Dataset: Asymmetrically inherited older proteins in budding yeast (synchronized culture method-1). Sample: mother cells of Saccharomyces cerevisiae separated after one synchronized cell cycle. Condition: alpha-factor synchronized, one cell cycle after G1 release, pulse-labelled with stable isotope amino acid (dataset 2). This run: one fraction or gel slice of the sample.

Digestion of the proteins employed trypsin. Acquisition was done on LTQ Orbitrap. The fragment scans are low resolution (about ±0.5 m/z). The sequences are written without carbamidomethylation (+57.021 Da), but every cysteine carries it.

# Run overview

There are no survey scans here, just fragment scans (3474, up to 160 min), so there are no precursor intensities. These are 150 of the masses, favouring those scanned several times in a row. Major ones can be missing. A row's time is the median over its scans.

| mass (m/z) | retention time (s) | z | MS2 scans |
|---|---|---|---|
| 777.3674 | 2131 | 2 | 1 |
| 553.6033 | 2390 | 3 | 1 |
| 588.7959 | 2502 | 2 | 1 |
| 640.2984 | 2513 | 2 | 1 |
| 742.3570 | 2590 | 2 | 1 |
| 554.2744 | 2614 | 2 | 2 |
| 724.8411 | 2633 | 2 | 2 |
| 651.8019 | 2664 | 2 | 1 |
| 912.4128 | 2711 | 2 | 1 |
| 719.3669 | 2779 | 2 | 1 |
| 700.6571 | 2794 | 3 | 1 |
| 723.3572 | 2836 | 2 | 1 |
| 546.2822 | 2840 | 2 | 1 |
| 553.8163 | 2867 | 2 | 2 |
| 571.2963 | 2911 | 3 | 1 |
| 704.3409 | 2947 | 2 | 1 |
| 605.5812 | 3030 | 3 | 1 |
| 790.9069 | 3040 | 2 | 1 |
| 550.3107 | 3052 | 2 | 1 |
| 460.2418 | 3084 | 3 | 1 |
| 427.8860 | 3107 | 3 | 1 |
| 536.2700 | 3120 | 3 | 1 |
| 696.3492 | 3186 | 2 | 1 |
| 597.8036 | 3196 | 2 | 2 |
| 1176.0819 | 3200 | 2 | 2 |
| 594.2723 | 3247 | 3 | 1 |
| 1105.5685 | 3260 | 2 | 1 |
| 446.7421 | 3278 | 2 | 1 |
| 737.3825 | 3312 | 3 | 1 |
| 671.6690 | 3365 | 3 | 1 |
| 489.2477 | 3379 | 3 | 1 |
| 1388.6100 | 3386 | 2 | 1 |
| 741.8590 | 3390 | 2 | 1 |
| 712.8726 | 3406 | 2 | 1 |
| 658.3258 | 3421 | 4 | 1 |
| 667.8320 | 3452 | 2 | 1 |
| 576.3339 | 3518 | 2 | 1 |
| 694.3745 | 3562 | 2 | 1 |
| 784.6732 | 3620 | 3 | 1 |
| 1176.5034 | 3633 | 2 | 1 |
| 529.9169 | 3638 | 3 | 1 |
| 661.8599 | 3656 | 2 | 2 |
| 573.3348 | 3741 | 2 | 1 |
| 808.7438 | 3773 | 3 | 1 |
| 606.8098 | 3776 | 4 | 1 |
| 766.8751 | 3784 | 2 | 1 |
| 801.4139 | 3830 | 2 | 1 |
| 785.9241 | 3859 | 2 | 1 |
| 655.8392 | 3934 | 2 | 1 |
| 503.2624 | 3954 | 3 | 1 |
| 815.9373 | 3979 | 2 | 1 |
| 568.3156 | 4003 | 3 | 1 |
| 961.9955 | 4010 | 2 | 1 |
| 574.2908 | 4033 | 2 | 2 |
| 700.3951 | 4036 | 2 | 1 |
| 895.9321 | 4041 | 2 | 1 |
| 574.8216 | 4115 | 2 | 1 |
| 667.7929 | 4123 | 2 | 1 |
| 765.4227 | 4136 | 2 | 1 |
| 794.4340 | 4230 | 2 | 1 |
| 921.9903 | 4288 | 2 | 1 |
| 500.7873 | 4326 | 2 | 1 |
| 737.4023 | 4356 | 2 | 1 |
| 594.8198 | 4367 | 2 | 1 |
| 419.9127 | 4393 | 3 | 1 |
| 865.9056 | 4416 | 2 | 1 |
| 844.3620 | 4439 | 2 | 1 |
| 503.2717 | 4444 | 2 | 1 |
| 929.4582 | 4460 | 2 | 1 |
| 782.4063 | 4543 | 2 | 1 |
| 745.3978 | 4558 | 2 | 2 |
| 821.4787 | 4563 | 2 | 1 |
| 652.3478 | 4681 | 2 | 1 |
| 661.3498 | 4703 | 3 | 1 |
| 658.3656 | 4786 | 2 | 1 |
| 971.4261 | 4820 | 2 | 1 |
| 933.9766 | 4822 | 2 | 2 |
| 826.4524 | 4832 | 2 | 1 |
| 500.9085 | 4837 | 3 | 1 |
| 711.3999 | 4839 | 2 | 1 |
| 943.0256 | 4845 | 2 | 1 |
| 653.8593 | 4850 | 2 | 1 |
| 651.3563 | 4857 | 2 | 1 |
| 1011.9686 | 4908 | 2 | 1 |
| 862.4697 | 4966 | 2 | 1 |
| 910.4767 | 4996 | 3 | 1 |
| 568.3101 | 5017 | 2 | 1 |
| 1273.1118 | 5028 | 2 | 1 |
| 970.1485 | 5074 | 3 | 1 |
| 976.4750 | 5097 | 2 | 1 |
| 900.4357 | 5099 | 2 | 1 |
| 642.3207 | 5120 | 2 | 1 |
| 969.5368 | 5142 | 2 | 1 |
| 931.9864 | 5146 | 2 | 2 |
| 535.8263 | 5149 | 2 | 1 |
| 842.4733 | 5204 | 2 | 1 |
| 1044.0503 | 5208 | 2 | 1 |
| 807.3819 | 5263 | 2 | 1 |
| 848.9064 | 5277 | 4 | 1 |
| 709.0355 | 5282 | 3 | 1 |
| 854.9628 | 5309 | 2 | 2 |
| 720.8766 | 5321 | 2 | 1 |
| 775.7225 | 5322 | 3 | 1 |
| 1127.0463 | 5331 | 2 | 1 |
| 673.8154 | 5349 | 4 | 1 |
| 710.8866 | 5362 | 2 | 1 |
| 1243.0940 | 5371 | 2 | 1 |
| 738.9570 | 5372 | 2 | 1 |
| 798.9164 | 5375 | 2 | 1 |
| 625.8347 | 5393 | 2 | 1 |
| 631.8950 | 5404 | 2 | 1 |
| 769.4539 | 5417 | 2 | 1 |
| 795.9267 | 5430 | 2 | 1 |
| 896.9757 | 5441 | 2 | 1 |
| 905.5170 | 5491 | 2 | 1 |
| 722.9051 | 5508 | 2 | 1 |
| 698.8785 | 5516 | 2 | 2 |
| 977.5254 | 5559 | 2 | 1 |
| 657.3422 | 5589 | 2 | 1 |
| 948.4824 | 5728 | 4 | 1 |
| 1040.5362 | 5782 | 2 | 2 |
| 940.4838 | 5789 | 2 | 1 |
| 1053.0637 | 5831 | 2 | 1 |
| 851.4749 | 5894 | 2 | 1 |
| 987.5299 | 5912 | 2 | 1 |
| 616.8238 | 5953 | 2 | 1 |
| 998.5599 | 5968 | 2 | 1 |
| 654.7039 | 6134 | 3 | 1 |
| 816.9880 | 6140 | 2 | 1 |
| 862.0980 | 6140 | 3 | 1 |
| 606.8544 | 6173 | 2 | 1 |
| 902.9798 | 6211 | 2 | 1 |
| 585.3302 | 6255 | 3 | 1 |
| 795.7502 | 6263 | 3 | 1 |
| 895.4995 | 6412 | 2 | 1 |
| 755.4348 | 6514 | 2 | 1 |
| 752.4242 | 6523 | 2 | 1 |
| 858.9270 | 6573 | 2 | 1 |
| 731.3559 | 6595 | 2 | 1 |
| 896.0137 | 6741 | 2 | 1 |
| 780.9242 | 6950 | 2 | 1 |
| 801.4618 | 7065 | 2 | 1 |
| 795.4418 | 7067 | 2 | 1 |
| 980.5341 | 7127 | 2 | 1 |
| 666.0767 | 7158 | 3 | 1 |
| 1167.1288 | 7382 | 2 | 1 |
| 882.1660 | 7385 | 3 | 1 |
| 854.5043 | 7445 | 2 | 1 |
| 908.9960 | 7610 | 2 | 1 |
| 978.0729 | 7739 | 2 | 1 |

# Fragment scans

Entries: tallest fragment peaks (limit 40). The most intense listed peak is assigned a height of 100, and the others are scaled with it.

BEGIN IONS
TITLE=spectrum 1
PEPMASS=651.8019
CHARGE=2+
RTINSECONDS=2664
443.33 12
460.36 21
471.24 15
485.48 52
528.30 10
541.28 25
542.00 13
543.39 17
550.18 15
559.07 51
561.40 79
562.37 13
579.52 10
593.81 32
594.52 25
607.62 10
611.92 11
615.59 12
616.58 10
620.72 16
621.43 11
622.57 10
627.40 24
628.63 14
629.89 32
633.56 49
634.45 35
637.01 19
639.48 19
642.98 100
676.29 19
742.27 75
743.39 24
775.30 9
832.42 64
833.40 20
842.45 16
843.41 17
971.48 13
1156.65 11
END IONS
Identified fragments: y4 = 460.36, y5 +T = 561.40, y6 +D = 676.29, y7 +V = 775.30, y8 +G = 832.42, y9^2 +H = 485.48, y10^2 +F = 559.07, b4 = 471.24, b5 +G = 528.30, b6 +V = 627.40, b7 +D = 742.27, b8 +T = 843.41, b11 +PTD = 1156.65, y5-H2O = 543.39, a4 or y4-NH3 = 443.33, p-H2O^2 = 642.98, y5+i = 562.37, b7+i = 743.39, y8+i = 833.40
Sequence: GEFHGVDTPTDK - very high
Protein: Congo red hypersensitive protein 1 (CRH1, P53301)

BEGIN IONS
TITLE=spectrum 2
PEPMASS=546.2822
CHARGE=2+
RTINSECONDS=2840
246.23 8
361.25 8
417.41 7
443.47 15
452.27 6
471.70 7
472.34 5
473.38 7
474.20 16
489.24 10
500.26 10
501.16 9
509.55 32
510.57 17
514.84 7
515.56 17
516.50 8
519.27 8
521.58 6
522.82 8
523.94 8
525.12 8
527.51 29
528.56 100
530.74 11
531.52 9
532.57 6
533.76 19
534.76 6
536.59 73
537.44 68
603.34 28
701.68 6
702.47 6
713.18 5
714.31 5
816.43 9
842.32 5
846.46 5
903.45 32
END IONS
Identified fragments: y2 +VK = 246.23, y3 +D = 361.25, y4 +I = 474.20, y5 +E = 603.34, y6 +V = 702.47, y7 +N = 816.43, y8 +S = 903.45, y8^2 = 452.27, b5 = 489.24, b8 +EID = 846.46, y8-H2O^2 = 443.47, b5-NH3 = 472.34, b7-NH3 = 714.31
Sequence: STSNVEIDVK - very high
Protein: Importin subunit beta-5 (KAP114, P53067)

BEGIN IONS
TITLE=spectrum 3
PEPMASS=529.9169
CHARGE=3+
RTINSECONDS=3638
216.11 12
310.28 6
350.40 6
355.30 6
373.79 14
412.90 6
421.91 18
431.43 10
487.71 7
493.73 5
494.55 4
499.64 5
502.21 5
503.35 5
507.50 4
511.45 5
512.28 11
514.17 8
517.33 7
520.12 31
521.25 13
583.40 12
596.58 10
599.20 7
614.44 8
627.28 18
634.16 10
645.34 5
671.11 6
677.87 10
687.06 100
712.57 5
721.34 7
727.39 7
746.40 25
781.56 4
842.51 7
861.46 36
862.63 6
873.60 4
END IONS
Identified fragments: y2 +YK = 310.28, y4 +CI = 583.40, y5 +Y = 746.40, y5^2 = 373.79, y6 +D = 861.46, y6^2 = 431.43, y11^2 = 687.06, b2 +SK = 216.11, b6 = 614.44, b7 +L = 727.39, b8 +D = 842.51, b8^2 = 421.91, b9^2 +Y = 503.35, b12^2 +CIY = 721.34, y11-H2O^2 = 677.87, b7-H2O^2 = 355.30, y6+i = 862.63
Sequence: SKPGEDLDYCIYK - very high
Protein: Oxysterol-binding protein homolog 6 (OSH6, Q02201)

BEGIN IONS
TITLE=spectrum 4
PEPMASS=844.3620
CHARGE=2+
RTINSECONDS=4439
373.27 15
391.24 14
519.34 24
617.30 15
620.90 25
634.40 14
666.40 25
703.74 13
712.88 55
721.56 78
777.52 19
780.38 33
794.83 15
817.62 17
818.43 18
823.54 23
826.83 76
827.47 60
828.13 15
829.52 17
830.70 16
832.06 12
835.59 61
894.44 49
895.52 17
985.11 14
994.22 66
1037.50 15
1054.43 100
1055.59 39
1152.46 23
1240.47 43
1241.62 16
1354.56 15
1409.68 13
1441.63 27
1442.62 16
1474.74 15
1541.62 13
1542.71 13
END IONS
Identified fragments: y3 +EDK = 391.24, y4 +Q = 519.34, y5 +F = 666.40, y6 +N = 780.38, y7 +N = 894.44, y8 +C = 1054.43, y9 +W = 1240.47, y9^2 = 620.90, y10 +N = 1354.56, y11 +S = 1441.63, y11^2 = 721.56, y12^2 +F = 794.83, b5 = 634.40, b12 = 1541.62, y3-H2O = 373.27, y8-NH3 = 1037.50, b5-NH3 = 617.30, b9-NH3 = 1152.46, b11-NH3 = 1409.68, p-H2O^2 = 835.59, y7+i = 895.52, y8+i = 1055.59, y9+i = 1241.62, y11+i = 1442.62, b12+i = 1542.71
Sequence: VFSNWCNNFQEDK - very high
Protein: AP-3 complex subunit delta (APL5, Q08951)

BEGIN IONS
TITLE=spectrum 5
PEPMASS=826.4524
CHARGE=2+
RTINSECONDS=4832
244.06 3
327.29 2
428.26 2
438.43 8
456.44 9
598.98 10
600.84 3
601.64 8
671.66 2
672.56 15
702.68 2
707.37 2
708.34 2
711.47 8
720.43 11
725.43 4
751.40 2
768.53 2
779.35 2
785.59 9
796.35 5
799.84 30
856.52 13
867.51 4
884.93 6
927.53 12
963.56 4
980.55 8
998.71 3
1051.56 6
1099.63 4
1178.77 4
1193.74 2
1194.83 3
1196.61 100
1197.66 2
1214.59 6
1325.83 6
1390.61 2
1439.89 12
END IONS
Identified fragments: y4 = 438.43, y6 +AY = 672.56, y7 +I = 785.59, y8 +A = 856.52, y9 +A = 927.53, y10 +A = 998.71, y11 +T = 1099.63, y12 +P = 1196.61, y12^2 = 598.98, y13 +E = 1325.83, y14 +N = 1439.89, y14^2 = 720.43, b3 +IVN = 327.29, b4 +E = 456.44, b7 +PTA = 725.43, b8 +A = 796.35, b9 +A = 867.51, b11 +IA = 1051.56, b12 +Y = 1214.59, y12-H2O = 1178.77, y14-H2O^2 = 711.47, b7-H2O = 707.37, b7-NH3 = 708.34, b8-NH3 = 779.35, b10-NH3 = 963.56, a4 = 428.26
Sequence: IVNEPTAAAIAYGLDK[+6.0201] - very high
Protein: Endoplasmic reticulum chaperone BiP (KAR2, P16474)

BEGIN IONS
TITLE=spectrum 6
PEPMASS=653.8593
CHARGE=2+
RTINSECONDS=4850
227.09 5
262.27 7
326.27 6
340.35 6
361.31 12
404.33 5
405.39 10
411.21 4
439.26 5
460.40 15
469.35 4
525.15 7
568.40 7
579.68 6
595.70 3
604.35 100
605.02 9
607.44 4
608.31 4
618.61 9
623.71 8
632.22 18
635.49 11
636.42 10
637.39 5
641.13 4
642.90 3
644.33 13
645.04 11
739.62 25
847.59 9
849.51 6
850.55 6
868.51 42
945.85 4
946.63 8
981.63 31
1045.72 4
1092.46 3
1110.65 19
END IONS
Identified fragments: y6 = 739.62, y7 +E = 868.51, y8 +I = 981.63, y9 +E = 1110.65, y10^2 +P = 604.35, b3 +VPE = 326.27, b4 +I = 439.26, b5 +E = 568.40, y6-H2O^2 = 361.31, p-H2O^2 = 645.04
Sequence: VPEIECLVVSR[+6.0201] - very high
Protein: Phosphopantetheine adenylyltransferase (CAB4, P53332)

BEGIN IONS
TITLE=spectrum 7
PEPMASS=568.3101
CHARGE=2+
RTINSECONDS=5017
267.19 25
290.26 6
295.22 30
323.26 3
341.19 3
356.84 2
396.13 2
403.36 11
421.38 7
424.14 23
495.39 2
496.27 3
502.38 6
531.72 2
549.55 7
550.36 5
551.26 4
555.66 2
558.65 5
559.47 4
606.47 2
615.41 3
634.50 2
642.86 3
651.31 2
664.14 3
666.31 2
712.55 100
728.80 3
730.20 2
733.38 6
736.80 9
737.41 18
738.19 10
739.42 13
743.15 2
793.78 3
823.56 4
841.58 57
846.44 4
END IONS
Identified fragments: y2 +DR = 290.26, y3 +I = 403.36, y4 +V = 502.38, y5 +I = 615.41, y6 +P = 712.55, y6^2 = 356.84, y7 +E = 841.58, y7^2 = 421.38, b2 +FF = 295.22, b3 +E = 424.14, b6 +PIV = 733.38, b7 +I = 846.44, y7-H2O = 823.56, a2 = 267.19
Sequence: FFEPIVIDR - very high
Protein: Protein ECM19 (ECM19, Q06011)

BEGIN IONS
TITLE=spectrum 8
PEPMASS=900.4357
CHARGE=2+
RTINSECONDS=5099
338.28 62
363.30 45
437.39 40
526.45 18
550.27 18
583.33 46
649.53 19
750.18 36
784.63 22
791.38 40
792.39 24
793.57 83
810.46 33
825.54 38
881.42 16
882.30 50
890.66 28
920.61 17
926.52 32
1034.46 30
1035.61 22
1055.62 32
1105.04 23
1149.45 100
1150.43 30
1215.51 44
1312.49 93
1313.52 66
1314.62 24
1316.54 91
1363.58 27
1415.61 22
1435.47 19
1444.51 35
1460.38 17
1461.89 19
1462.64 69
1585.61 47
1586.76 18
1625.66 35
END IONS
Identified fragments: y2 +YR = 338.28, y3 +V = 437.39, y4 +L = 550.27, y6 +DC = 825.54, y7 +T = 926.52, y8 +E = 1055.62, y9 +C = 1215.51, y10 +T = 1316.54, y11 +V = 1415.61, b12 = 1363.58, b13 +V = 1462.64, b14 +Y = 1625.66
Sequence: SILAVTCETDCLVYR - very high
Protein: Actin-related protein 2/3 complex subunit 1 (ARC40, P38328)

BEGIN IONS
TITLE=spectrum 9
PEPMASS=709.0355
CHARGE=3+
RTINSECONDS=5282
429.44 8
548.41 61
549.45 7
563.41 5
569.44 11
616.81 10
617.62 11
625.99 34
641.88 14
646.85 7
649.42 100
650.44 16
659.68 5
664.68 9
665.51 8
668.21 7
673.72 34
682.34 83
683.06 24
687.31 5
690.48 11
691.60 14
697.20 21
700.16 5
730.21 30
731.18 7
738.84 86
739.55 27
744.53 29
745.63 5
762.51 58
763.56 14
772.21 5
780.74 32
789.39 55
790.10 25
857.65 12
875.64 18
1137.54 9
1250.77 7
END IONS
Identified fragments: y4 = 548.41, y5 +T = 649.42, y6 +L = 762.51, y7 +L = 875.64, b5 = 563.41, b10 = 1137.54, b10^2 = 569.44, b11 +L = 1250.77, b11^2 = 625.99, b12^2 +L = 682.34, b13^2 +L = 738.84, b14^2 +T = 789.39, y6-H2O = 744.53, y7-H2O = 857.65, b13-H2O^2 = 730.21, b14-H2O^2 = 780.74, y10^2 or b11-H2O^2 = 616.81, y11^2 or b12-H2O^2 = 673.72, y4+i = 549.45, y5+i = 650.44, y6-H2O+i = 745.63, y6+i = 763.56
Sequence: LAHLQESNEDLLLTPFER - high
Protein: Large subunit GTPase 1 (LSG1, P53145)

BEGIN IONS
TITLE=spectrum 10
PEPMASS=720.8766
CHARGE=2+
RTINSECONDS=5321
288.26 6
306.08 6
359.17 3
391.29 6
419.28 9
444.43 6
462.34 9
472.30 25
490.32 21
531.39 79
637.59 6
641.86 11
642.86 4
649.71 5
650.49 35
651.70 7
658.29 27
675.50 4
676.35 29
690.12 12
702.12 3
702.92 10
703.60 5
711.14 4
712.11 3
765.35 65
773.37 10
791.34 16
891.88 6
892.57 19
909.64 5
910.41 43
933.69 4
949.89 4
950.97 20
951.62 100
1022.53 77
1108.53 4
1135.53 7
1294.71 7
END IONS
Identified fragments: y6 = 650.49, y7 +D = 765.35, y8 +W = 951.62, y9 +A = 1022.53, y10 +I = 1135.53, y11^2 +F = 641.86, b3 +GTF = 306.08, b4 +I = 419.28, b5 +A = 490.32, b6 +W = 676.35, b7 +D = 791.34, b3-H2O = 288.26, b5-H2O = 472.30, b6-H2O = 658.29, b7-H2O = 773.37, a4 = 391.29, a5 = 462.34
Sequence: GTFIAWDLPTGEK[+6.0201] - very high
Protein: 4-aminobutyrate aminotransferase (UGA1, P17649)

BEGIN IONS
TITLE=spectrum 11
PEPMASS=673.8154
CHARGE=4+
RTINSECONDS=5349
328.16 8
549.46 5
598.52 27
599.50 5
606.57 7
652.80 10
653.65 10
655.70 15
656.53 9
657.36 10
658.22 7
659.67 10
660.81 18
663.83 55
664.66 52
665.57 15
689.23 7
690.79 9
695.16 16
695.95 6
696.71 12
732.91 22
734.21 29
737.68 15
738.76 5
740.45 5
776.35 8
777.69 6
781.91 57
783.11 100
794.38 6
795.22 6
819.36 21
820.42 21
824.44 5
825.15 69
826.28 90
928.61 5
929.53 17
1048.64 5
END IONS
Identified fragments: y21^3 = 826.28, b6 = 695.16, b13^2 = 734.21
Sequence: ESGEYESELNNVDQILEKM[+15.9949]PHSK - high
Protein: Pre-mRNA-splicing factor 6 (PRP6, P19735)

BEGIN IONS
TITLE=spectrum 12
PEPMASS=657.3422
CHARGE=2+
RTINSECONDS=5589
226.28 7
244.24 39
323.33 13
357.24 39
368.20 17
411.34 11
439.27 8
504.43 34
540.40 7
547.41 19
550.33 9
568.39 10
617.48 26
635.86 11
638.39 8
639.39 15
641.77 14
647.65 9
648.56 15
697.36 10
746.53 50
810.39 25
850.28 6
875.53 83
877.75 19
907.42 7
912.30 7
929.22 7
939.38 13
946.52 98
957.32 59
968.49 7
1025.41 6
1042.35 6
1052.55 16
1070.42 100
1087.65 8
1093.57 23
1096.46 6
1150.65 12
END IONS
Identified fragments: y2 +PK = 244.24, y3 +L = 357.24, y4 +F = 504.43, y5 +L = 617.48, y6 +E = 746.53, y7 +E = 875.53, y8 +A = 946.52, y9 +F = 1093.57, y9^2 = 547.41, y10 +G = 1150.65, b3 +YGF = 368.20, b4 +A = 439.27, b5 +E = 568.39, b6 +E = 697.36, b7 +L = 810.39, b9 +FL = 1070.42, y2-H2O = 226.28, b5-H2O = 550.33, b8-H2O = 939.38, b9-H2O = 1052.55, a4 = 411.34, a5 = 540.40, p-H2O^2 = 648.56
Sequence: YGFAEELFLPK - very high
Protein: Actin-related protein 4 (ARP4, P80428)

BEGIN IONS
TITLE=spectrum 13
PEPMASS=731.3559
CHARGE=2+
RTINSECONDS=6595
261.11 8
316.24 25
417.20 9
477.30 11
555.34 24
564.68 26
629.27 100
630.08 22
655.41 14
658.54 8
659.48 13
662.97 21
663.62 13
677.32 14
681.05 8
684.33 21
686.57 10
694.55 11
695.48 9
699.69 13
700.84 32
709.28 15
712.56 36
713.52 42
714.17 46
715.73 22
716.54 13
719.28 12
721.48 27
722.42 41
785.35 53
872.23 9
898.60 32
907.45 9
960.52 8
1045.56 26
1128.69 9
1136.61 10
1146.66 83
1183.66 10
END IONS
Identified fragments: y2 +NK = 261.11, y4 +FF = 555.34, y5 +E = 684.33, y6 +T = 785.35, y7 +I = 898.60, y8 +F = 1045.56, y9 +T = 1146.66, b2 +WE = 316.24, b3 +T = 417.20, b5 +FI = 677.32, b7 +TE = 907.45, y9-H2O = 1128.69, b5-H2O = 659.48, b9-H2O = 1183.66, p-H2O^2 = 722.42
Sequence: WETFITEFFNK - very high
Protein: Protein transport protein SEC39 (SEC39, Q12745)

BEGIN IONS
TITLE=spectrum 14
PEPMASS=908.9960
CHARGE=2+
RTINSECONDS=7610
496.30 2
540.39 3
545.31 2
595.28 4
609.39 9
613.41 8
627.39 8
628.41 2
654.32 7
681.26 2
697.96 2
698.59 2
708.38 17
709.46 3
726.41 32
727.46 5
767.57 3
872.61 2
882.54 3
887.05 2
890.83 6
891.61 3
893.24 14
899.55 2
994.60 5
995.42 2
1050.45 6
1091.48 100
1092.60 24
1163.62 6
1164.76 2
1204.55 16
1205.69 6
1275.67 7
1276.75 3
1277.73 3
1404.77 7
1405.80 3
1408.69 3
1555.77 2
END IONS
Identified fragments: y4 = 540.39, y5 +N = 654.32, y6 +L = 767.57, y8 +NI = 994.60, y9 +P = 1091.48, y10 +L = 1204.55, y11 +A = 1275.67, y12 +E = 1404.77, b6 = 613.41, b7 +L = 726.41, b10 +PNI = 1050.45, b11 +L = 1163.62, b12 +N = 1277.73, b13 +M = 1408.69, b14 +F = 1555.77, b6-H2O = 595.28, b7-H2O = 708.38, a7 = 698.59, b7-H2O+i = 709.46, b7+i = 727.46, y8+i = 995.42, y9+i = 1092.60, b11+i = 1164.76, y10+i = 1205.69, y11+i = 1276.75, y12+i = 1405.80
Sequence: VTLVEALPNILNMFDK - very high
Protein: External NADH-ubiquinone oxidoreductase 1, mitochondrial (NDE1, P40215)

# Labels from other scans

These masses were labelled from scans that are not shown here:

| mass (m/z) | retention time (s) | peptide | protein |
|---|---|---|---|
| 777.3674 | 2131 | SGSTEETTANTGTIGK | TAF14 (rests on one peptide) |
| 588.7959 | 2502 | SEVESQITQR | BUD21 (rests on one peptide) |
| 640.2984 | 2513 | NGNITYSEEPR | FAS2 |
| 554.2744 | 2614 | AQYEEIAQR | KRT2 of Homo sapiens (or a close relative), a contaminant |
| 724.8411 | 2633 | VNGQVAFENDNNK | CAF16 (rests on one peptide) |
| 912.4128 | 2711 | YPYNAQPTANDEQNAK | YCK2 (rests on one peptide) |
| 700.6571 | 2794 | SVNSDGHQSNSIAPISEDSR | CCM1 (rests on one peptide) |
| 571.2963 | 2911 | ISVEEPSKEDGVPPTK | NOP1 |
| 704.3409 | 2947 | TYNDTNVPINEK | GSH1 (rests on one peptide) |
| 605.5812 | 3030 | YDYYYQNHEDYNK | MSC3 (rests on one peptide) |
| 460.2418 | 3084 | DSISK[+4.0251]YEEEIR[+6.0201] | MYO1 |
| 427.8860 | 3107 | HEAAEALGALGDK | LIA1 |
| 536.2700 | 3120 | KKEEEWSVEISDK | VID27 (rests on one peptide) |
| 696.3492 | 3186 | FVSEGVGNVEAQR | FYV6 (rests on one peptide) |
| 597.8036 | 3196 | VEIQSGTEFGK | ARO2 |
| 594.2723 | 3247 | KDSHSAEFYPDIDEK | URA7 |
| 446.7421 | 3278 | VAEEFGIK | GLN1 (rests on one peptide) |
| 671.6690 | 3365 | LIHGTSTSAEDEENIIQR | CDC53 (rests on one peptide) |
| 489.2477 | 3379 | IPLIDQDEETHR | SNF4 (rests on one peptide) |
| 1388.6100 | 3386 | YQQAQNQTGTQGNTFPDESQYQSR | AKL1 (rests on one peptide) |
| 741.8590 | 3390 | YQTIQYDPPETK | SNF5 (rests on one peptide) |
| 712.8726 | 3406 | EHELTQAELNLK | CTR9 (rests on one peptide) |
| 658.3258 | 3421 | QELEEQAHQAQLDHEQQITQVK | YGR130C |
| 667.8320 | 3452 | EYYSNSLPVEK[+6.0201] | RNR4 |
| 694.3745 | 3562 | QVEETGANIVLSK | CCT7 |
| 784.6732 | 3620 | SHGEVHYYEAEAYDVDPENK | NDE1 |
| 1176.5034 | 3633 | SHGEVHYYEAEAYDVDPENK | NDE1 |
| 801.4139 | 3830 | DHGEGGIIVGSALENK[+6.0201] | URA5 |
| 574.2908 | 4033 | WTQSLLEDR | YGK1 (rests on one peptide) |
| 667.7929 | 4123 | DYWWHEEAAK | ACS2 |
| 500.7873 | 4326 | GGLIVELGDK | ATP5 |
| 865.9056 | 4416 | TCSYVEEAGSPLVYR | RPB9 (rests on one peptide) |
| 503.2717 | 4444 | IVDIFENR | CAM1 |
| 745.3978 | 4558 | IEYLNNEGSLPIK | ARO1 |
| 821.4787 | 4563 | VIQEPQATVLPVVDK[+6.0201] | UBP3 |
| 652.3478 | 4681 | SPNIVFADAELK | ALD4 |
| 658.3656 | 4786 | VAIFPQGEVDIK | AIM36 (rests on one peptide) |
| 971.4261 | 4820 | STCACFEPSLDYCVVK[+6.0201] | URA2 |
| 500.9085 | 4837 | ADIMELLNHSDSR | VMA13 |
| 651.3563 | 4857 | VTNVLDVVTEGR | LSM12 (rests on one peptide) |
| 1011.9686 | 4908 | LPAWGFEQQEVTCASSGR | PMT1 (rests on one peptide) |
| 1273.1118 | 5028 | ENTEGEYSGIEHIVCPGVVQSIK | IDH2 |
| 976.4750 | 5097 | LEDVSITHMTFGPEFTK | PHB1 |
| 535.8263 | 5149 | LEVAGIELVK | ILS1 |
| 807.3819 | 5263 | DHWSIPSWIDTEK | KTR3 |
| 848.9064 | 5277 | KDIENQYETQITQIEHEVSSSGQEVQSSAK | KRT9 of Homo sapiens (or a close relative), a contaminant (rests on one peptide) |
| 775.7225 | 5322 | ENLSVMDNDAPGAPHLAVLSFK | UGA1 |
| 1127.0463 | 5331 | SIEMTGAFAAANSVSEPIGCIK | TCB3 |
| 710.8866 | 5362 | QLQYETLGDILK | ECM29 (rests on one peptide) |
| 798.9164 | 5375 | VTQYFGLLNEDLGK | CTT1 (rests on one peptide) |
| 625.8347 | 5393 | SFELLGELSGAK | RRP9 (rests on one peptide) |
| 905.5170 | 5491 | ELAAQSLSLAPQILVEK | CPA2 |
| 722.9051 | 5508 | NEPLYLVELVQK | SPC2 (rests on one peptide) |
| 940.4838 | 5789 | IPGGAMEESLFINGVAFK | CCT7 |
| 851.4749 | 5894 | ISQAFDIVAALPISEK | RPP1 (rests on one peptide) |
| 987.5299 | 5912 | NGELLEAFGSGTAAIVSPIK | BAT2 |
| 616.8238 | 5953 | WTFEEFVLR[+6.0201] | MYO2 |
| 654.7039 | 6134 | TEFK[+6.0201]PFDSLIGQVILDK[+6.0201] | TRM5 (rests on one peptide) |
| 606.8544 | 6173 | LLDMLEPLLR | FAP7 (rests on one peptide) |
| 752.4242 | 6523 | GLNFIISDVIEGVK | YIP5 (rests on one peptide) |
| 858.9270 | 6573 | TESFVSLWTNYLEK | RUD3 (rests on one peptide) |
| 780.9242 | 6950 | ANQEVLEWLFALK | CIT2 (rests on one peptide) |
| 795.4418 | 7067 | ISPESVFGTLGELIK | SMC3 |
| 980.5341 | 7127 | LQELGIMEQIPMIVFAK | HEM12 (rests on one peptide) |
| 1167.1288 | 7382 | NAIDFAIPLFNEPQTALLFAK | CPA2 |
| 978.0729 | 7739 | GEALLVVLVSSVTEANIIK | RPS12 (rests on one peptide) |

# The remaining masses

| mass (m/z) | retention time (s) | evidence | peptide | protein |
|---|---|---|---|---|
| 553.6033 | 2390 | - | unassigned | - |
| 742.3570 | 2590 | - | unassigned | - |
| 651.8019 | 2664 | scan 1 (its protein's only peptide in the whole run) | GEFHGVDTPTDK | CRH1 (rests on one peptide) |
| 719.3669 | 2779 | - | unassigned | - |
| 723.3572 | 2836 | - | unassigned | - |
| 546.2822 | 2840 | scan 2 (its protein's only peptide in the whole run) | STSNVEIDVK | KAP114 (rests on one peptide) |
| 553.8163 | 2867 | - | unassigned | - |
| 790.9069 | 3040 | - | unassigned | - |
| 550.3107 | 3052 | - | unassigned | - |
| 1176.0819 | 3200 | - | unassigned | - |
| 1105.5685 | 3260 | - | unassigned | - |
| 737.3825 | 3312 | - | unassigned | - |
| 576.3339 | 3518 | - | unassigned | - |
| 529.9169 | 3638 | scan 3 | SKPGEDLDYCIYK | OSH6 |
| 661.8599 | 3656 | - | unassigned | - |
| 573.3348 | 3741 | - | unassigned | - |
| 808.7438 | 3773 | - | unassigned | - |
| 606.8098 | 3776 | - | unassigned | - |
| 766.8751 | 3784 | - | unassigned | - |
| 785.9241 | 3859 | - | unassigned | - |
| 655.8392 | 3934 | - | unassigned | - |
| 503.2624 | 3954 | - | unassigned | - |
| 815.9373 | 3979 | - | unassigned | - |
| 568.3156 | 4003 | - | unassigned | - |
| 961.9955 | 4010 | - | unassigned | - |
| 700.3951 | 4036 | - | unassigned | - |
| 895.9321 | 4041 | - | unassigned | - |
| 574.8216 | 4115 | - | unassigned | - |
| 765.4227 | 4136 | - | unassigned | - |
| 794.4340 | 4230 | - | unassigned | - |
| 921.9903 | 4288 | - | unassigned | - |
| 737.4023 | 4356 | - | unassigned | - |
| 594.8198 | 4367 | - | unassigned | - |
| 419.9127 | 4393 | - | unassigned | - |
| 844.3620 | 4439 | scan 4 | VFSNWCNNFQEDK | APL5 |
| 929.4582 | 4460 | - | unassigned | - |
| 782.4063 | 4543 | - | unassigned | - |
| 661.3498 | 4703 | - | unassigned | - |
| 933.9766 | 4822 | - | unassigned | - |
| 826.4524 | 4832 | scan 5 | IVNEPTAAAIAYGLDK[+6.0201] | KAR2 |
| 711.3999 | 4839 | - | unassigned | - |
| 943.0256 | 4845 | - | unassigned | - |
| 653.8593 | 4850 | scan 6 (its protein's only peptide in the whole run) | VPEIECLVVSR[+6.0201] | CAB4 (rests on one peptide) |
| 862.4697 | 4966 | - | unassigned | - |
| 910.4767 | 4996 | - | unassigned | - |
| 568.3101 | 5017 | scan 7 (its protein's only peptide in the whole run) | FFEPIVIDR | ECM19 (rests on one peptide) |
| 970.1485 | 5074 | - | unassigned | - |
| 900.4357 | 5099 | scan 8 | SILAVTCETDCLVYR | ARC40 |
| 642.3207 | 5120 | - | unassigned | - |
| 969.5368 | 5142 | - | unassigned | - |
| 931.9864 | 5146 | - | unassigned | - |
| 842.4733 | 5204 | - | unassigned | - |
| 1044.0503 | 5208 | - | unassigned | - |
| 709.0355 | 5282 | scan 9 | LAHLQESNEDLLLTPFER | LSG1 |
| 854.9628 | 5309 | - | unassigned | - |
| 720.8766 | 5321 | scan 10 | GTFIAWDLPTGEK[+6.0201] | UGA1 |
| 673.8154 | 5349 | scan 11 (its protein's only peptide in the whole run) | ESGEYESELNNVDQILEKM[+15.9949]PHSK | PRP6 (rests on one peptide) |
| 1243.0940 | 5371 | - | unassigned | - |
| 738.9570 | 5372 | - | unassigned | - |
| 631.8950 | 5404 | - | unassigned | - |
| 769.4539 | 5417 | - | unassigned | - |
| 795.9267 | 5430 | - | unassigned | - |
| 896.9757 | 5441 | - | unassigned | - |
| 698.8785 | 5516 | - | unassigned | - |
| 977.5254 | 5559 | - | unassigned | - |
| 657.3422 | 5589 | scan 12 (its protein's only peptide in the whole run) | YGFAEELFLPK | ARP4 (rests on one peptide) |
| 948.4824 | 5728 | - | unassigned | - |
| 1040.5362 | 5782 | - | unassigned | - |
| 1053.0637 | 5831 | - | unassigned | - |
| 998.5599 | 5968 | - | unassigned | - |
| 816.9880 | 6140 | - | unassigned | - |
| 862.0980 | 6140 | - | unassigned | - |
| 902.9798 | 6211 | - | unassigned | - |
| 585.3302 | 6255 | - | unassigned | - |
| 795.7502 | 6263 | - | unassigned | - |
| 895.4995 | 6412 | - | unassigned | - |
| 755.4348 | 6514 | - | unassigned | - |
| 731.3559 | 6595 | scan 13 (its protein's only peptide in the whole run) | WETFITEFFNK | SEC39 (rests on one peptide) |
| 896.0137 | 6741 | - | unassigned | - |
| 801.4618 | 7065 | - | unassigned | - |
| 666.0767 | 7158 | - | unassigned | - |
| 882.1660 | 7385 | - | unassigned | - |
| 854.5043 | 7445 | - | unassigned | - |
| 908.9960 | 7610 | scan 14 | VTLVEALPNILNMFDK | NDE1 |

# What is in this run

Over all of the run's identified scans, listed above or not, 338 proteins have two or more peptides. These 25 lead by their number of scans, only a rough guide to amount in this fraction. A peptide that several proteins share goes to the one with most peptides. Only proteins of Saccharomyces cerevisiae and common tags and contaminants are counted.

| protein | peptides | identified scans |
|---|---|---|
| Glyceraldehyde-3-phosphate dehydrogenase 3 (TDH3, P00359) (or a close relative) | 3 | 47 |
| Heat shock protein SSA1 (SSA1, P10591) | 8 | 46 |
| Small ribosomal subunit protein eS8A (RPS8A, P0CX39) | 2 | 31 |
| Small ribosomal subunit protein uS10 (RPS20, P38701) | 3 | 24 |
| Pyruvate decarboxylase isozyme 1 (PDC1, P06169) | 9 | 20 |
| Elongation factor 3A (YEF3, P16521) | 6 | 19 |
| Glycerol-1-phosphate phosphohydrolase 1 (GPP1, P41277) | 3 | 17 |
| Actin (ACT1, P60010) | 3 | 13 |
| Heat shock protein SSA2 (SSA2, P10592) | 5 | 12 |
| ATP-dependent RNA helicase eIF4A (TIF1, P10081) | 4 | 12 |
| Reticulon-like protein 1 (RTN1, Q04947) | 3 | 12 |
| Large ribosomal subunit protein uL10 (RPP0, P05317) | 2 | 12 |
| 6-phosphogluconate dehydrogenase, decarboxylating 1 (GND1, P38720) | 6 | 11 |
| Fatty acid synthase subunit alpha (FAS2, P19097) | 9 | 10 |
| Midasin (MDN1, Q12019) | 8 | 10 |
| [NU+] prion formation protein 1 (NEW1, Q08972) | 7 | 10 |
| Valine--tRNA ligase, mitochondrial (VAS1, P07806) | 6 | 10 |
| Phosphoglycerate kinase (PGK1, P00560) | 5 | 10 |
| EH domain-containing and endocytosis protein 1 (EDE1, P34216) | 8 | 9 |
| V-type proton ATPase subunit B (VMA2, P16140) | 7 | 9 |
| Clathrin heavy chain (CHC1, P22137) | 7 | 9 |
| Glucose-6-phosphate isomerase (PGI1, P12709) | 4 | 9 |
| Leucine--tRNA ligase, cytoplasmic (CDC60, P26637) | 8 | 8 |
| Alanine--tRNA ligase, mitochondrial (ALA1, P40825) | 7 | 8 |
| Fatty acid synthase subunit beta (FAS1, P07149) | 6 | 8 |